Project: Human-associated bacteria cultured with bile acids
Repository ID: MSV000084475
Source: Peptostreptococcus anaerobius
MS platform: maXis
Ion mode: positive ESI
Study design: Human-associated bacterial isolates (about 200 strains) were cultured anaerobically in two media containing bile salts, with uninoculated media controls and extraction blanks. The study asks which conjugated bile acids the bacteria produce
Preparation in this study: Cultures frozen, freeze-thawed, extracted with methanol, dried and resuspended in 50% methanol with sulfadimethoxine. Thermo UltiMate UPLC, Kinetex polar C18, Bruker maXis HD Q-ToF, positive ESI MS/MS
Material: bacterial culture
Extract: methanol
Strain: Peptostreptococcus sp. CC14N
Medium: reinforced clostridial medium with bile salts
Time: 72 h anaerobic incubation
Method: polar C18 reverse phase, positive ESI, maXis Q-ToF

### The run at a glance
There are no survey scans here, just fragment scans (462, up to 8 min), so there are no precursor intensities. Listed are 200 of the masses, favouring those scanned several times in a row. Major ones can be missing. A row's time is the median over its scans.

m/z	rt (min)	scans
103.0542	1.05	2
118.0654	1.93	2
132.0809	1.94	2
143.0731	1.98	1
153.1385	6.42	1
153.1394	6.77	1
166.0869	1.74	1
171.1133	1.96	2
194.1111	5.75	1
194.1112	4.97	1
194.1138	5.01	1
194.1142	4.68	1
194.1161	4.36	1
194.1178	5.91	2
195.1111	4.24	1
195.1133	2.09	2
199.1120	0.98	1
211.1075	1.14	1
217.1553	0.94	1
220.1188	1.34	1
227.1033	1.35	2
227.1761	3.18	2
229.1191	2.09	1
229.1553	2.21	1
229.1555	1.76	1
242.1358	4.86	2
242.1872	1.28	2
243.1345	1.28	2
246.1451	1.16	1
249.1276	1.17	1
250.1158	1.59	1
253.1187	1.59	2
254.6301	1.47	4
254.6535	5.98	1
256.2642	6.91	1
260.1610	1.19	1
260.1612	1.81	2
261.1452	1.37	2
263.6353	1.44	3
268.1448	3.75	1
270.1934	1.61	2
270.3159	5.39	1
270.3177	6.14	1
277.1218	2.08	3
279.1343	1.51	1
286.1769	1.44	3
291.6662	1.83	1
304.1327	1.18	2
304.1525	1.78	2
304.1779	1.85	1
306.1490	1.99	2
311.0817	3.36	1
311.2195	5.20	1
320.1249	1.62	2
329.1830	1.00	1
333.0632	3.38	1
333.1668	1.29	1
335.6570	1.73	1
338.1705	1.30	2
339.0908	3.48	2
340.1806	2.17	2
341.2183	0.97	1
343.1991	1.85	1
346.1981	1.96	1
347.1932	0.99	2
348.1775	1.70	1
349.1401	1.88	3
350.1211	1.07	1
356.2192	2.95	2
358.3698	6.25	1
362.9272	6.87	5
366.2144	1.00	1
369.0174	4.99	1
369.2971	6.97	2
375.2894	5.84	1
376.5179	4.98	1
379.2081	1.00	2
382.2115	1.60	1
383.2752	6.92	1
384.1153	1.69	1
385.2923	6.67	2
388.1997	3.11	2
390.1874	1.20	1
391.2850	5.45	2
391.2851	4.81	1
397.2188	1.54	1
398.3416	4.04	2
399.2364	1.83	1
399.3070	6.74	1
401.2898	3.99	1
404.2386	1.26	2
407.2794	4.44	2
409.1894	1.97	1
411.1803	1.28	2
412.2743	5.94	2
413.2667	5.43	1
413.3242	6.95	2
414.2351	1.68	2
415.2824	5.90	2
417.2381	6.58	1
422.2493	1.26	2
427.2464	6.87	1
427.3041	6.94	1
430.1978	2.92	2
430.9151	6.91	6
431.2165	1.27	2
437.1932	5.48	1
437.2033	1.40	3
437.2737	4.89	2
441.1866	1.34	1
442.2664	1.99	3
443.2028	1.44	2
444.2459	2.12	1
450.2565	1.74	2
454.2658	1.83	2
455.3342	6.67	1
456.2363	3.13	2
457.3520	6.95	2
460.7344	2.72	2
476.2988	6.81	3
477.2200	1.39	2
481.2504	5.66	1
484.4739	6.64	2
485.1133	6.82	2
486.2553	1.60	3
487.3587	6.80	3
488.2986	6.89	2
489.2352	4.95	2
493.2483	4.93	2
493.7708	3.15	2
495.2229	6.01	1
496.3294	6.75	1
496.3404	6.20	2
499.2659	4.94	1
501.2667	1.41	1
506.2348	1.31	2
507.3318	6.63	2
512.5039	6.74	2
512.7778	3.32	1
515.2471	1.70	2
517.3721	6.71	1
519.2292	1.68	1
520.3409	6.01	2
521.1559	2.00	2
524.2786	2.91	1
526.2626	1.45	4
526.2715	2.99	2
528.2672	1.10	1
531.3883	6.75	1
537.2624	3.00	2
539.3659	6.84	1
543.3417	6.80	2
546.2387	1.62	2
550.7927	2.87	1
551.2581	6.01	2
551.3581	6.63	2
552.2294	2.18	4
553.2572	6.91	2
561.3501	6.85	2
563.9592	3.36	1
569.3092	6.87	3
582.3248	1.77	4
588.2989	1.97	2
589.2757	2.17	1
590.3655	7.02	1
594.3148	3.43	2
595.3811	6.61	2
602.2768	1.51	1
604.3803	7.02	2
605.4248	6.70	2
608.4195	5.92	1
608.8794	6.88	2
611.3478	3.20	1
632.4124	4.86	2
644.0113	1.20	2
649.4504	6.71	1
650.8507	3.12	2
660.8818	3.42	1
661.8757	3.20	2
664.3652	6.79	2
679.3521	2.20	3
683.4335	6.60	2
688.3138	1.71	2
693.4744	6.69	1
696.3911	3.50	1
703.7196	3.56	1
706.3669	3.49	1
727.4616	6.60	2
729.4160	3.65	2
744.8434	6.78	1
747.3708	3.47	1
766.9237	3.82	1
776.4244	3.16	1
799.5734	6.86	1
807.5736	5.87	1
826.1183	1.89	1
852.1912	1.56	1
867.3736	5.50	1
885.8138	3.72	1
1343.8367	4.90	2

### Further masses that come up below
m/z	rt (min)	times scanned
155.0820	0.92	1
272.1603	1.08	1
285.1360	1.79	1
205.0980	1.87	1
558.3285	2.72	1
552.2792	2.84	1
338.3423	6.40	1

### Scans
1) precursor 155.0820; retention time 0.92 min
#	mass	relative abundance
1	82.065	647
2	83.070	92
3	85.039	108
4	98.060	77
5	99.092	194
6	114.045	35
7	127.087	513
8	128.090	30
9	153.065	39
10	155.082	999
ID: Likely Cyclo-prolylglycine, O=C1NCC(=O)N2CCCC12 or a close isomer (C7H10N2O2, [M+H]+).
Assigned peaks:
  82.065 = C5H8N+
  85.039 = C3H5N2O+
  98.060 = C5H8NO+
  99.092 = C5H11N2+
  127.087 = C6H11N2O+
  155.082 = C7H11N2O2+ (precursor)

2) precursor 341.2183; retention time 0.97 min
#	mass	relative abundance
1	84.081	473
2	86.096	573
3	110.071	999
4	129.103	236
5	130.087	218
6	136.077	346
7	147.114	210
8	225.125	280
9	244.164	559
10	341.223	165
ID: [M+H]+ of C16H28N4O4; a weak lead is prolylprolyllysine, NCCCCC(NC(=O)C1CCCN1C(=O)C1CCCN1)C(=O)O or something close to it. A better scan would help confirm this.
Possible structures for C16H28N4O4 [M+H]+ (probability):
  0.14 prolylprolyllysine, NCCCCC(NC(=O)C1CCCN1C(=O)C1CCCN1)C(=O)O
  0.06 Pro-Lys-Pro, NCCCCC(NC(=O)C1CCCN1)C(=O)N1CCCC1C(=O)O
  0.80 other
Assigned peaks:
  84.081 = C5H10N+
  86.096 = C5H12N+
  110.071 = C5H8N3+
  129.103 = C6H13N2O+
  130.087 = C6H12NO2+
  225.125 = C14H15N3+•

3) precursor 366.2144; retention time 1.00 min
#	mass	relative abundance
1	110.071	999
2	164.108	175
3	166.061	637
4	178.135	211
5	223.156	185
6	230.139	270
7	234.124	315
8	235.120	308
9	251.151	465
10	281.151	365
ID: [M+H]+ of C17H27N5O4; a weak lead is CCC(C)C(N)C(=O)NC(Cc1cnc[nH]1)C(=O)N1CCCC1C(=O)O or something close to it.
Assigned peaks:
  110.071 = C5H8N3+
  166.061 = C7H8N3O2+
  178.135 = C10H16N3+
  223.156 = C11H19N4O+
  234.124 = C12H16N3O2+
  251.151 = C12H19N4O2+
  281.151 = C14H21N2O4+

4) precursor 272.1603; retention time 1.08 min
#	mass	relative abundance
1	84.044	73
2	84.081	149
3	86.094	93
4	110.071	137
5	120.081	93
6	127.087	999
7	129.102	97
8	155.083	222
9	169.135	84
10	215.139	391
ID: [M+H]+ of C12H21N3O4; a weak lead is Gly-Pro-Val, CC(C)C(NC(=O)C1CCCN1C(=O)CN)C(=O)O or something close to it.
Assigned peaks:
  84.044 = C4H6NO+
  84.081 = C5H10N+
  110.071 = C5H8N3+
  120.081 = C8H10N+
  127.087 = C6H11N2O+
  129.102 = C6H13N2O+
  215.139 = C10H19N2O3+

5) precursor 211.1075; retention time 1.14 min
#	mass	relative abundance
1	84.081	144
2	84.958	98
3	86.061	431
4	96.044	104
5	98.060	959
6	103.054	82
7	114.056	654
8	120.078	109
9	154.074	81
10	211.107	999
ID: [M+H]+ of C10H14N2O3; a weak lead is Cyclic-Pro-hyp, O=C1C2CC(O)CN2C(=O)C2CCCN12 or something close to it.
Assigned peaks:
  84.081 = C5H10N+
  86.061 = C4H8NO+
  96.044 = C5H6NO+
  98.060 = C5H8NO+
  103.054 = C8H7+
  114.056 = C5H8NO2+
  211.107 = C10H15N2O3+ (precursor)

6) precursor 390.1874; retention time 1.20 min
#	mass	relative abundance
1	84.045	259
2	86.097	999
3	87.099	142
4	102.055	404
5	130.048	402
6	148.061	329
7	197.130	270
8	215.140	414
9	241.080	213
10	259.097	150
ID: [M+H]+ of C16H27N3O8; a weak lead is Leu-Glu-Glu, CC(C)CC(N)C(=O)NC(CCC(=O)O)C(=O)NC(CCC(=O)O)C(=O)O or something close to it.
Possible structures for C16H27N3O8 [M+H]+ (probability):
  0.40 Leu-Glu-Glu, CC(C)CC(N)C(=O)NC(CCC(=O)O)C(=O)NC(CCC(=O)O)C(=O)O
  0.06 Ile-Glu-Glu, CCC(C)C(N)C(=O)NC(CCC(=O)O)C(=O)NC(CCC(=O)O)C(=O)O
  0.54 other
Assigned peaks:
  84.045 = C4H6NO+
  86.097 = C5H12N+
  102.055 = C4H8NO2+
  148.061 = C5H10NO4+
  215.140 = C10H19N2O3+
  241.080 = C10H13N2O5+
  259.097 = C15H15O4+

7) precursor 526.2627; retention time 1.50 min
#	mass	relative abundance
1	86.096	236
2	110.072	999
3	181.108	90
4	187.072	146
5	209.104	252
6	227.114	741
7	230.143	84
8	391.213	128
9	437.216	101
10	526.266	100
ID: Likely formula C22H35N7O8 ([M+H]+, ion C22H36N7O8+).
Possible structures for C22H35N7O8 [M+H]+ (probability):
  0.14 CCC(C)C(NC(=O)CNC(=O)C(N)CCC(=O)O)C(=O)NC(Cc1cnc[nH]1)C(=O)NC(C)C(=O)O (in silico)
  0.08 CC(C)CC(NC(=O)CNC(=O)C(N)CCC(=O)O)C(=O)NC(Cc1cnc[nH]1)C(=O)NC(C)C(=O)O
  0.78 other
Assigned peaks:
  86.096 = C5H12N+
  110.072 = C5H8N3+
  181.108 = C8H13N4O+
  209.104 = C9H13N4O2+
  227.114 = C9H15N4O3+
  391.213 = C21H25N7O+•
  526.266 = C22H36N7O8+ (precursor)

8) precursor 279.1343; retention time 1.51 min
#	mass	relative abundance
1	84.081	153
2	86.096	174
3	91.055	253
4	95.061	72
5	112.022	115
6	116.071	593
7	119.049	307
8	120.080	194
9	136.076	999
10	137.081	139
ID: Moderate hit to tyrosyl-proline, C(N)(Cc1ccc(O)cc1)C(=O)N1CCCC1C(=O)O; C14H18N2O4 as [M+H]+. The formula is firmer than the structure.
Assigned peaks:
  84.081 = C5H10N+
  86.096 = C5H12N+
  91.055 = C7H7+
  116.071 = C5H10NO2+
  119.049 = C8H7O+
  120.080 = C8H10N+
  136.076 = C8H10NO+

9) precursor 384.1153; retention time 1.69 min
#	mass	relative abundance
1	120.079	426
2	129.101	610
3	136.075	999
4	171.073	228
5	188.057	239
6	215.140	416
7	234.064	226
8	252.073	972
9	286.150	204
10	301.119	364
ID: [M+H]+ of C14H17N5O8, probably S-N6-succinyladenosine, O=C(O)CC(Nc1ncnc2c1ncn2C1OC(CO)C(O)C1O)C(=O)O.
Possible structures for C14H17N5O8 [M+H]+ (probability):
  0.76 S-N6-succinyladenosine, O=C(O)CC(Nc1ncnc2c1ncn2C1OC(CO)C(O)C1O)C(=O)O
  0.24 other
Assigned peaks:
  136.075 = C8H10NO+
  188.057 = C8H6N5O+
  234.064 = C11H10N2O4+•
  252.073 = C9H10N5O4+ from *n1cnc2c(NC(CC(=O)O)C(=O)O)ncnc21

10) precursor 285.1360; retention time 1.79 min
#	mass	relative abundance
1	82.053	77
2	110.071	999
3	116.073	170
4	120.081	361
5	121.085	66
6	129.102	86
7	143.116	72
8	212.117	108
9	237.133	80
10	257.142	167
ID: [M+H]+ of C15H16N4O2; a weak lead is CYCLO(-HIS-PHE), O=C1NC(Cc2cnc[nH]2)C(=O)NC1Cc1ccccc1 or something close to it. Likely class: Carboxylic acids and derivatives.
Assigned peaks:
  110.071 = C5H8N3+
  120.081 = C8H10N+
  212.117 = C13H14N3+

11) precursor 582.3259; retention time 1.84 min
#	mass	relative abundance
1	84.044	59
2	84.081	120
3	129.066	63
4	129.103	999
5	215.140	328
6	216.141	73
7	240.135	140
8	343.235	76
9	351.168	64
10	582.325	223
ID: Likely formula C26H43N7O8 ([M+H]+, ion C26H44N7O8+).
Assigned peaks:
  84.044 = C4H6NO+
  84.081 = C5H10N+
  129.066 = C5H9N2O2+
  129.103 = C6H13N2O+
  215.140 = C13H17N3+•
  343.235 = C16H31N4O4+
  582.325 = C26H44N7O8+ (precursor)

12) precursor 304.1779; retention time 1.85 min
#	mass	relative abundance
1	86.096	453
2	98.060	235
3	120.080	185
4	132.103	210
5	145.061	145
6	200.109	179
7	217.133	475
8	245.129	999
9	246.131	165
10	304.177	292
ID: Likely N=C(N)NCCCC1NC(=O)C(Cc2ccccc2)NC1=O or a close isomer (C15H21N5O2, [M+H]+).
Assigned peaks:
  86.096 = C5H12N+
  98.060 = C5H8NO+
  132.103 = C6H14NO2+
  217.133 = C13H17N2O+
  245.129 = C14H17N2O2+
  304.177 = C15H22N5O2+ (precursor)

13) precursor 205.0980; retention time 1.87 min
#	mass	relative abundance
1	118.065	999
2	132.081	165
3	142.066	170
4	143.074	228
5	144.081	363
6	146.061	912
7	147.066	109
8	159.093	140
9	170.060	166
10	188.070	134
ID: [M+H]+, C11H12N2O2, NC(Cc1c[nH]c2ccccc12)C(=O)O, Tryptophan [level 2].
Assigned peaks:
  118.065 = C8H8N+ from *c1c[nH]c2ccccc12
  132.081 = C9H10N+ from *Cc1c[nH]c2ccccc12
  143.074 = C10H9N+•
  144.081 = C10H10N+
  146.061 = C9H8NO+
  159.093 = C10H11N2+ tryptophan immonium
  170.060 = C11H8NO+
  188.070 = C11H10NO2+

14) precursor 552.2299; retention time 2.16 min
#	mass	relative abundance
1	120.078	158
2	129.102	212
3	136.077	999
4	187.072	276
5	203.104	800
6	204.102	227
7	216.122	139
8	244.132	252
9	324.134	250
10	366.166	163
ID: Likely formula C24H33N5O10 ([M+H]+, ion C24H34N5O10+). Likely class: Polypeptides. A better scan would help confirm this.
Possible structures for C24H33N5O10 [M+H]+ (probability):
  0.49 CC(NC(=O)C(N)CC(=O)O)C(=O)NC(Cc1ccc(O)cc1)C(=O)N1CCCC1C(=O)NC(CO)C(=O)O
  0.51 other
Assigned peaks:
  129.102 = C6H13N2O+
  187.072 = C7H11N2O4+
  203.104 = C11H13N3O+•
  204.102 = C12H14NO2+
  244.132 = C15H18NO2+
  324.134 = C18H18N3O3+
  366.166 = C17H24N3O6+

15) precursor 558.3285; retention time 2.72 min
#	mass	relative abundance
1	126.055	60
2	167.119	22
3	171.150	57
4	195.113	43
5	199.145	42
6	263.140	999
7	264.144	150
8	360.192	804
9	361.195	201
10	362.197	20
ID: Likely CC(C)C(N)C(=O)NC(C(=O)N1CCCC1C(=O)N1CCCC1C(=O)NC(Cc1ccccc1)C(=O)O)C(C)C or a close isomer (C29H43N5O6, [M+H]+).
Assigned peaks:
  126.055 = C6H8NO2+
  171.150 = C9H19N2O+
  195.113 = C10H15N2O2+
  199.145 = C10H19N2O2+
  263.140 = C14H19N2O3+
  360.192 = C19H26N3O4+

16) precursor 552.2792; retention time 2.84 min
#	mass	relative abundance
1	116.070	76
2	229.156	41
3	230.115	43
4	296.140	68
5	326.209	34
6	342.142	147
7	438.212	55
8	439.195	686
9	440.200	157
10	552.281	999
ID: [M+Na]+ of C27H39N5O6; a weak lead is CCC(C)C(NC(=O)C1CCCN1C(=O)C(Cc1ccccc1)NC(=O)C1CCCN1C(=O)CN)C(=O)O or something close to it.
Possible structures for C27H39N5O6 [M+Na]+ (probability):
  0.11 CCC(C)C(NC(=O)C1CCCN1C(=O)C(Cc1ccccc1)NC(=O)C1CCCN1C(=O)CN)C(=O)O
  0.05 CC(C)CC(NC(=O)C1CCCN1C(=O)C(Cc1ccccc1)NC(=O)C1CCCN1C(=O)CN)C(=O)O
  0.84 other
Assigned peaks:
  116.070 = C5H10NO2+
  229.156 = C14H22NaO+
  230.115 = C12H17NNaO2+
  552.281 = C27H39N5NaO6+ (precursor)

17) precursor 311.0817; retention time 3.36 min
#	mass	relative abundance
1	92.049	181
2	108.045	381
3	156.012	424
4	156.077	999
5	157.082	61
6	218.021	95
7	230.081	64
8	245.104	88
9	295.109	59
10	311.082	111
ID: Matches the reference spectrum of Sulfadimethoxine. Formula C12H14N4O4S, ion [M+H]+, structure COc1cc(NS(=O)(=O)c2ccc(N)cc2)nc(OC)n1. Could also be Sulfadoxine (COc1ncnc(NS(=O)(=O)c2ccc(N)cc2)c1OC).
Assigned peaks:
  92.049 = C6H6N+
  108.045 = C6H6NO+
  156.012 = C6H6NO2S+
  156.077 = C6H10N3O2+
  245.104 = C12H13N4O2+
  311.082 = C12H15N4O4S+ (precursor)

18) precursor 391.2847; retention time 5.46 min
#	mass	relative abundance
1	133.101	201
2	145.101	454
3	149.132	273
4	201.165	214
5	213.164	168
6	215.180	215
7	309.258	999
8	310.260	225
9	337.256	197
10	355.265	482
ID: Putatively 12-Ketolithocholic acid (C24H38O4, [M+H]+): CC(CCC(=O)O)C1CCC2C3CCC4CC(O)CCC4(C)C3CC(=O)C12C.
Assigned peaks:
  133.101 = C10H13+
  145.101 = C11H13+
  149.132 = C11H17+
  213.164 = C16H21+
  215.180 = C16H23+
  309.258 = C23H33+
  355.265 = C24H35O2+

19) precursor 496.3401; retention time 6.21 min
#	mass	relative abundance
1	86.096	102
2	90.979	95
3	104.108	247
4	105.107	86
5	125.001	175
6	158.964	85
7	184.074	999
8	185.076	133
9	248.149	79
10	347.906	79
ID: Lipid: LPC 16:0 (C24H50NO7P, [M+H]+).
Assigned peaks:
  86.096 = C5H12N+
  104.108 = C5H14NO+
  184.074 = C5H15NO4P+

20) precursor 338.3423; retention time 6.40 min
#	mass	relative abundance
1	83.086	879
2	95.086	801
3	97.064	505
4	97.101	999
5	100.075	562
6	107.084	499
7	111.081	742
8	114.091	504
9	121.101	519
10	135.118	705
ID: Level 3: C22H43NO | [M+H]+ | FA 22:1 amide or isomer.
Assigned peaks:
  83.086 = C6H11+
  95.086 = C7H11+
  97.064 = C6H9O+
  97.101 = C7H13+
  100.075 = C5H10NO+
  111.081 = C7H11O+
  114.091 = C6H12NO+
  121.101 = C9H13+
  135.118 = C10H15+

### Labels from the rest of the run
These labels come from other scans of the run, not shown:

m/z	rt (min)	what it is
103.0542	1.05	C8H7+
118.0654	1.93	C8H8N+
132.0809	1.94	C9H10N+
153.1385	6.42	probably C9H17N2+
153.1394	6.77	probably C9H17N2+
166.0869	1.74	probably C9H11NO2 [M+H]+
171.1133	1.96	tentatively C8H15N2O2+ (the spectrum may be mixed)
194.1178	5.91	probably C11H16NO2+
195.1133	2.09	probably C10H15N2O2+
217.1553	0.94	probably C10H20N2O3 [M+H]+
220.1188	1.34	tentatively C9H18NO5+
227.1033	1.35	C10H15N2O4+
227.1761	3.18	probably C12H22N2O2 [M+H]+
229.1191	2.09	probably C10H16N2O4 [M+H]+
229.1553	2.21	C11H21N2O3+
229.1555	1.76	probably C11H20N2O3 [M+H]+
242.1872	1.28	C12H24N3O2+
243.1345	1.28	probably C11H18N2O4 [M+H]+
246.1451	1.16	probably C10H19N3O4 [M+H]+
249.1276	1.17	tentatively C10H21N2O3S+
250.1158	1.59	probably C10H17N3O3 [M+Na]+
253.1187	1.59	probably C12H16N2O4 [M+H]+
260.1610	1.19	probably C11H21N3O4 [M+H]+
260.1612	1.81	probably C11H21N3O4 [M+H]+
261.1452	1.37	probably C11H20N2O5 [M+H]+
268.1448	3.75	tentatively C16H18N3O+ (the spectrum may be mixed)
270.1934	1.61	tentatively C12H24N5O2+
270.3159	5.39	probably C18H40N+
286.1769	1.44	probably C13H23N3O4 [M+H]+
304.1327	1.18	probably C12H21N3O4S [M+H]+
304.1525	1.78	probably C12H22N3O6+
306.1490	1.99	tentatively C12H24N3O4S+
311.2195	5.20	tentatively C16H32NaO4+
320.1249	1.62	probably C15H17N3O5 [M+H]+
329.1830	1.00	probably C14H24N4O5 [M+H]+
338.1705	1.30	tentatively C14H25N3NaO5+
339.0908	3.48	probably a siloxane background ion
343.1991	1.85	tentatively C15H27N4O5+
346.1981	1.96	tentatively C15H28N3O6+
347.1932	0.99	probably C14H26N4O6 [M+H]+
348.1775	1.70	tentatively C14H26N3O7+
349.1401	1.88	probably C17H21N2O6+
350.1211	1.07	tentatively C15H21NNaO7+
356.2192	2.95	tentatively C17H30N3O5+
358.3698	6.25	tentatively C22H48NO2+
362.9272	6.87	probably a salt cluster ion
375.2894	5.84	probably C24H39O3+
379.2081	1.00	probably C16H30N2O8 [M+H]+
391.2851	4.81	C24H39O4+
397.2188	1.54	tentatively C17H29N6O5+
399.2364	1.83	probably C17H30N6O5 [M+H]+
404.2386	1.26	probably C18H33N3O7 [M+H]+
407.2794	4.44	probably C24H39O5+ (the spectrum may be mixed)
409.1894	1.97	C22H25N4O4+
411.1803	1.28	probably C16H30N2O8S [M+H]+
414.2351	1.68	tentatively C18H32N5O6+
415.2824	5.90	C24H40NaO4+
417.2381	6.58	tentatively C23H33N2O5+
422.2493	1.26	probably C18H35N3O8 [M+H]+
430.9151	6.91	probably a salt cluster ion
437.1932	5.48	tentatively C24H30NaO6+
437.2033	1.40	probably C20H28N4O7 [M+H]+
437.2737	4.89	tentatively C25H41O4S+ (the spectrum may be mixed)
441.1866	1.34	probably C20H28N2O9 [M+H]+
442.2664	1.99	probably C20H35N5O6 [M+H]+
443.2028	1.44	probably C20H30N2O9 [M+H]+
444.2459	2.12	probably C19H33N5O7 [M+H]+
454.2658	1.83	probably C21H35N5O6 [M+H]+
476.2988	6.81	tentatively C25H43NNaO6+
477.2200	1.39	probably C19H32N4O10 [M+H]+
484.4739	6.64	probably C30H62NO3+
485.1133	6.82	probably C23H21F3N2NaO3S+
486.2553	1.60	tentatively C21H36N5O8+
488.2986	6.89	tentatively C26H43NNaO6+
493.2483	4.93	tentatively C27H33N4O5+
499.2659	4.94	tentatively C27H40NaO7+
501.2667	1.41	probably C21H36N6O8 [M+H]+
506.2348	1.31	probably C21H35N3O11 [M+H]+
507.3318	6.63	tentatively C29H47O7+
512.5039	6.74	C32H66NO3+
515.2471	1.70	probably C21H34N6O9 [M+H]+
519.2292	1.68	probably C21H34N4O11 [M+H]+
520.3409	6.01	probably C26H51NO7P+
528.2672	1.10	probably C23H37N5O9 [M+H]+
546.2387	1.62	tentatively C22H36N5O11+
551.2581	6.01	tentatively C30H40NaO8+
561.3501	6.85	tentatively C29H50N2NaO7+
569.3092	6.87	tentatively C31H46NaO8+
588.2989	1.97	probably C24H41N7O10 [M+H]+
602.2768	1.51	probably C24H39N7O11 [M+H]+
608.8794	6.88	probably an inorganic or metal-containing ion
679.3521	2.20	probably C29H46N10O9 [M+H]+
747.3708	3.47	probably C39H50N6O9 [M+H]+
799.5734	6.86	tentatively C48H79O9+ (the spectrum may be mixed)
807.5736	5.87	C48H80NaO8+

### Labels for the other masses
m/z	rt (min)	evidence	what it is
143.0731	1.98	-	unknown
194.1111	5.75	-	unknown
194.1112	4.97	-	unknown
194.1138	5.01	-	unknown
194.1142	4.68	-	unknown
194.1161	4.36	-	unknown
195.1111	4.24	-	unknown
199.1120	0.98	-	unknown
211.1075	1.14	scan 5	tentatively Cyclic-Pro-hyp or an isomer, C10H14N2O3 [M+H]+
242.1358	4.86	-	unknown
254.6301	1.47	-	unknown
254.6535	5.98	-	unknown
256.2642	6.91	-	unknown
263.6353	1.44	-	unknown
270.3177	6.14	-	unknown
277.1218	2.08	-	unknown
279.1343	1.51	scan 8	tentatively tyrosyl-proline or an isomer, C14H18N2O4 [M+H]+
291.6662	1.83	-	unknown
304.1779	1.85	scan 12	likely N=C(N)NCCCC1NC(=O)C(Cc2ccccc2)NC1=O or an isomer, C15H21N5O2 [M+H]+
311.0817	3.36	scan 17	putatively Sulfadimethoxine or an isomer, C12H14N4O4S [M+H]+, often an added standard
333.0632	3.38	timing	probably [M+Na]+ of the molecule that gives 311.0817 (putatively Sulfadimethoxine or an isomer), often an added standard
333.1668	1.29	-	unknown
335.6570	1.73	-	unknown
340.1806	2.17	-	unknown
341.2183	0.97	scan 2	tentatively prolylprolyllysine or an isomer, C16H28N4O4 [M+H]+
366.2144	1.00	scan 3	tentatively CCC(C)C(N)C(=O)NC(Cc1cnc[nH]1)C(=O)N1CCCC1C(=O)O or an isomer, C17H27N5O4 [M+H]+
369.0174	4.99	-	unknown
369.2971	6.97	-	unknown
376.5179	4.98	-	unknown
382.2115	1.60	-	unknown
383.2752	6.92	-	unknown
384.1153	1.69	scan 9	likely S-N6-succinyladenosine, C14H17N5O8 [M+H]+
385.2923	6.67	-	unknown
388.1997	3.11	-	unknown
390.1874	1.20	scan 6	tentatively Leu-Glu-Glu or an isomer, C16H27N3O8 [M+H]+
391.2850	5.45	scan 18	putatively 12-Ketolithocholic acid, C24H38O4 [M+H]+
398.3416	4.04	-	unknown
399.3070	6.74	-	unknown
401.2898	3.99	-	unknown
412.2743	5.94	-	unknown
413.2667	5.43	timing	probably [M+Na]+ of the molecule that gives 391.2850 (putatively 12-Ketolithocholic acid)
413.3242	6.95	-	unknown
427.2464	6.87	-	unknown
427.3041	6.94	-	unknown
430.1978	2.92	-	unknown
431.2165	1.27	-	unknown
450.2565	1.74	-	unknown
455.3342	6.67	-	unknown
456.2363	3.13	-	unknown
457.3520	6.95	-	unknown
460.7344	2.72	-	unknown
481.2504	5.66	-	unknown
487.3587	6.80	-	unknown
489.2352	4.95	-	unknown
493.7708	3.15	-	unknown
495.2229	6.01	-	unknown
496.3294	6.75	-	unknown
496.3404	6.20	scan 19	LPC 16:0, C24H50NO7P [M+H]+
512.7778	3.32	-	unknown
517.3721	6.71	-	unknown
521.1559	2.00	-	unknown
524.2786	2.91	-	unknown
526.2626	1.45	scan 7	probably C22H35N7O8 [M+H]+
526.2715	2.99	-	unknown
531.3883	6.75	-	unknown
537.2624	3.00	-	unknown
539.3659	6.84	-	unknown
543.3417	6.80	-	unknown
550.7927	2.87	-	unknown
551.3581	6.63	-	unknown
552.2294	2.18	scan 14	probably C24H33N5O10 [M+H]+
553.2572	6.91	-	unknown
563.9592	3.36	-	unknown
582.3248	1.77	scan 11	probably C26H43N7O8 [M+H]+
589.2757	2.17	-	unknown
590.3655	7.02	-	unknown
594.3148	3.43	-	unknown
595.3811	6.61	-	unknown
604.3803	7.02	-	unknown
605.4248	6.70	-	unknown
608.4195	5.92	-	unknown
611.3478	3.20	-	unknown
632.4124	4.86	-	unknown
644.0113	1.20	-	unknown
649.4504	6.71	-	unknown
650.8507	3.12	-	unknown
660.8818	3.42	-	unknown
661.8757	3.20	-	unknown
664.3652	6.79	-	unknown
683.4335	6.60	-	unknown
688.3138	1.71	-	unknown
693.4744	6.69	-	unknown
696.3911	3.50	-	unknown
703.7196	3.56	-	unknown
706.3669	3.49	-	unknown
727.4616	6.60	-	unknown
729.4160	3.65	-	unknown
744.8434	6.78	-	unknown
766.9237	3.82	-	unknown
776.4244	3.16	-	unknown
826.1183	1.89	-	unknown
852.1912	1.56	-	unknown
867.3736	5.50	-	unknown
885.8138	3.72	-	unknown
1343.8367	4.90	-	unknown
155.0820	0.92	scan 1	likely Cyclo-prolylglycine or an isomer, C7H10N2O2 [M+H]+
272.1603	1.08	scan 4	tentatively Gly-Pro-Val or an isomer, C12H21N3O4 [M+H]+
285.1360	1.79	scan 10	tentatively CYCLO(-HIS-PHE) or an isomer, C15H16N4O2 [M+H]+
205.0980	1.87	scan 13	putatively Tryptophan, C11H12N2O2 [M+H]+
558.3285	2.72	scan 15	likely CC(C)C(N)C(=O)NC(C(=O)N1CCCC1C(=O)N1CCCC1C(=O)NC(Cc1ccccc1)C(=O)O)C(C)C or an isomer, C29H43N5O6 [M+H]+
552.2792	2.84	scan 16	tentatively CCC(C)C(NC(=O)C1CCCN1C(=O)C(Cc1ccccc1)NC(=O)C1CCCN1C(=O)CN)C(=O)O or an isomer, C27H39N5O6 [M+Na]+
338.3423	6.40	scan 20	tentatively FA 22:1 amide or an isomer, C22H43NO [M+H]+, usually a lab contaminant

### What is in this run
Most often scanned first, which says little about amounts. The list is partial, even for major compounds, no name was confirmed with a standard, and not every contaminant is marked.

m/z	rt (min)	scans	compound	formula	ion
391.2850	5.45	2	putatively 12-Ketolithocholic acid	C24H38O4	[M+H]+
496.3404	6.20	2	LPC 16:0	C24H50NO7P	[M+H]+
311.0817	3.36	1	putatively Sulfadimethoxine or an isomer, often an added standard	C12H14N4O4S	[M+H]+
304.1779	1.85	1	likely N=C(N)NCCCC1NC(=O)C(Cc2ccccc2)NC1=O or an isomer	C15H21N5O2	[M+H]+
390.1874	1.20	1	tentatively Leu-Glu-Glu or an isomer	C16H27N3O8	[M+H]+
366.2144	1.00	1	tentatively CCC(C)C(N)C(=O)NC(Cc1cnc[nH]1)C(=O)N1CCCC1C(=O)O or an isomer	C17H27N5O4	[M+H]+
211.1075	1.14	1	tentatively Cyclic-Pro-hyp or an isomer	C10H14N2O3	[M+H]+
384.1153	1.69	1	likely S-N6-succinyladenosine	C14H17N5O8	[M+H]+
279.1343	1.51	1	tentatively tyrosyl-proline or an isomer	C14H18N2O4	[M+H]+
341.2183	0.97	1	tentatively prolylprolyllysine or an isomer	C16H28N4O4	[M+H]+
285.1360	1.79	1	tentatively CYCLO(-HIS-PHE) or an isomer	C15H16N4O2	[M+H]+
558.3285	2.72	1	likely CC(C)C(N)C(=O)NC(C(=O)N1CCCC1C(=O)N1CCCC1C(=O)NC(Cc1ccccc1)C(=O)O)C(C)C or an isomer	C29H43N5O6	[M+H]+
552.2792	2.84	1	tentatively CCC(C)C(NC(=O)C1CCCN1C(=O)C(Cc1ccccc1)NC(=O)C1CCCN1C(=O)CN)C(=O)O or an isomer	C27H39N5O6	[M+Na]+
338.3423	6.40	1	tentatively FA 22:1 amide or an isomer, usually a lab contaminant	C22H43NO	[M+H]+
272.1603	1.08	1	tentatively Gly-Pro-Val or an isomer	C12H21N3O4	[M+H]+
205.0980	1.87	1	putatively Tryptophan	C11H12N2O2	[M+H]+
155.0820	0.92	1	likely Cyclo-prolylglycine or an isomer	C7H10N2O2	[M+H]+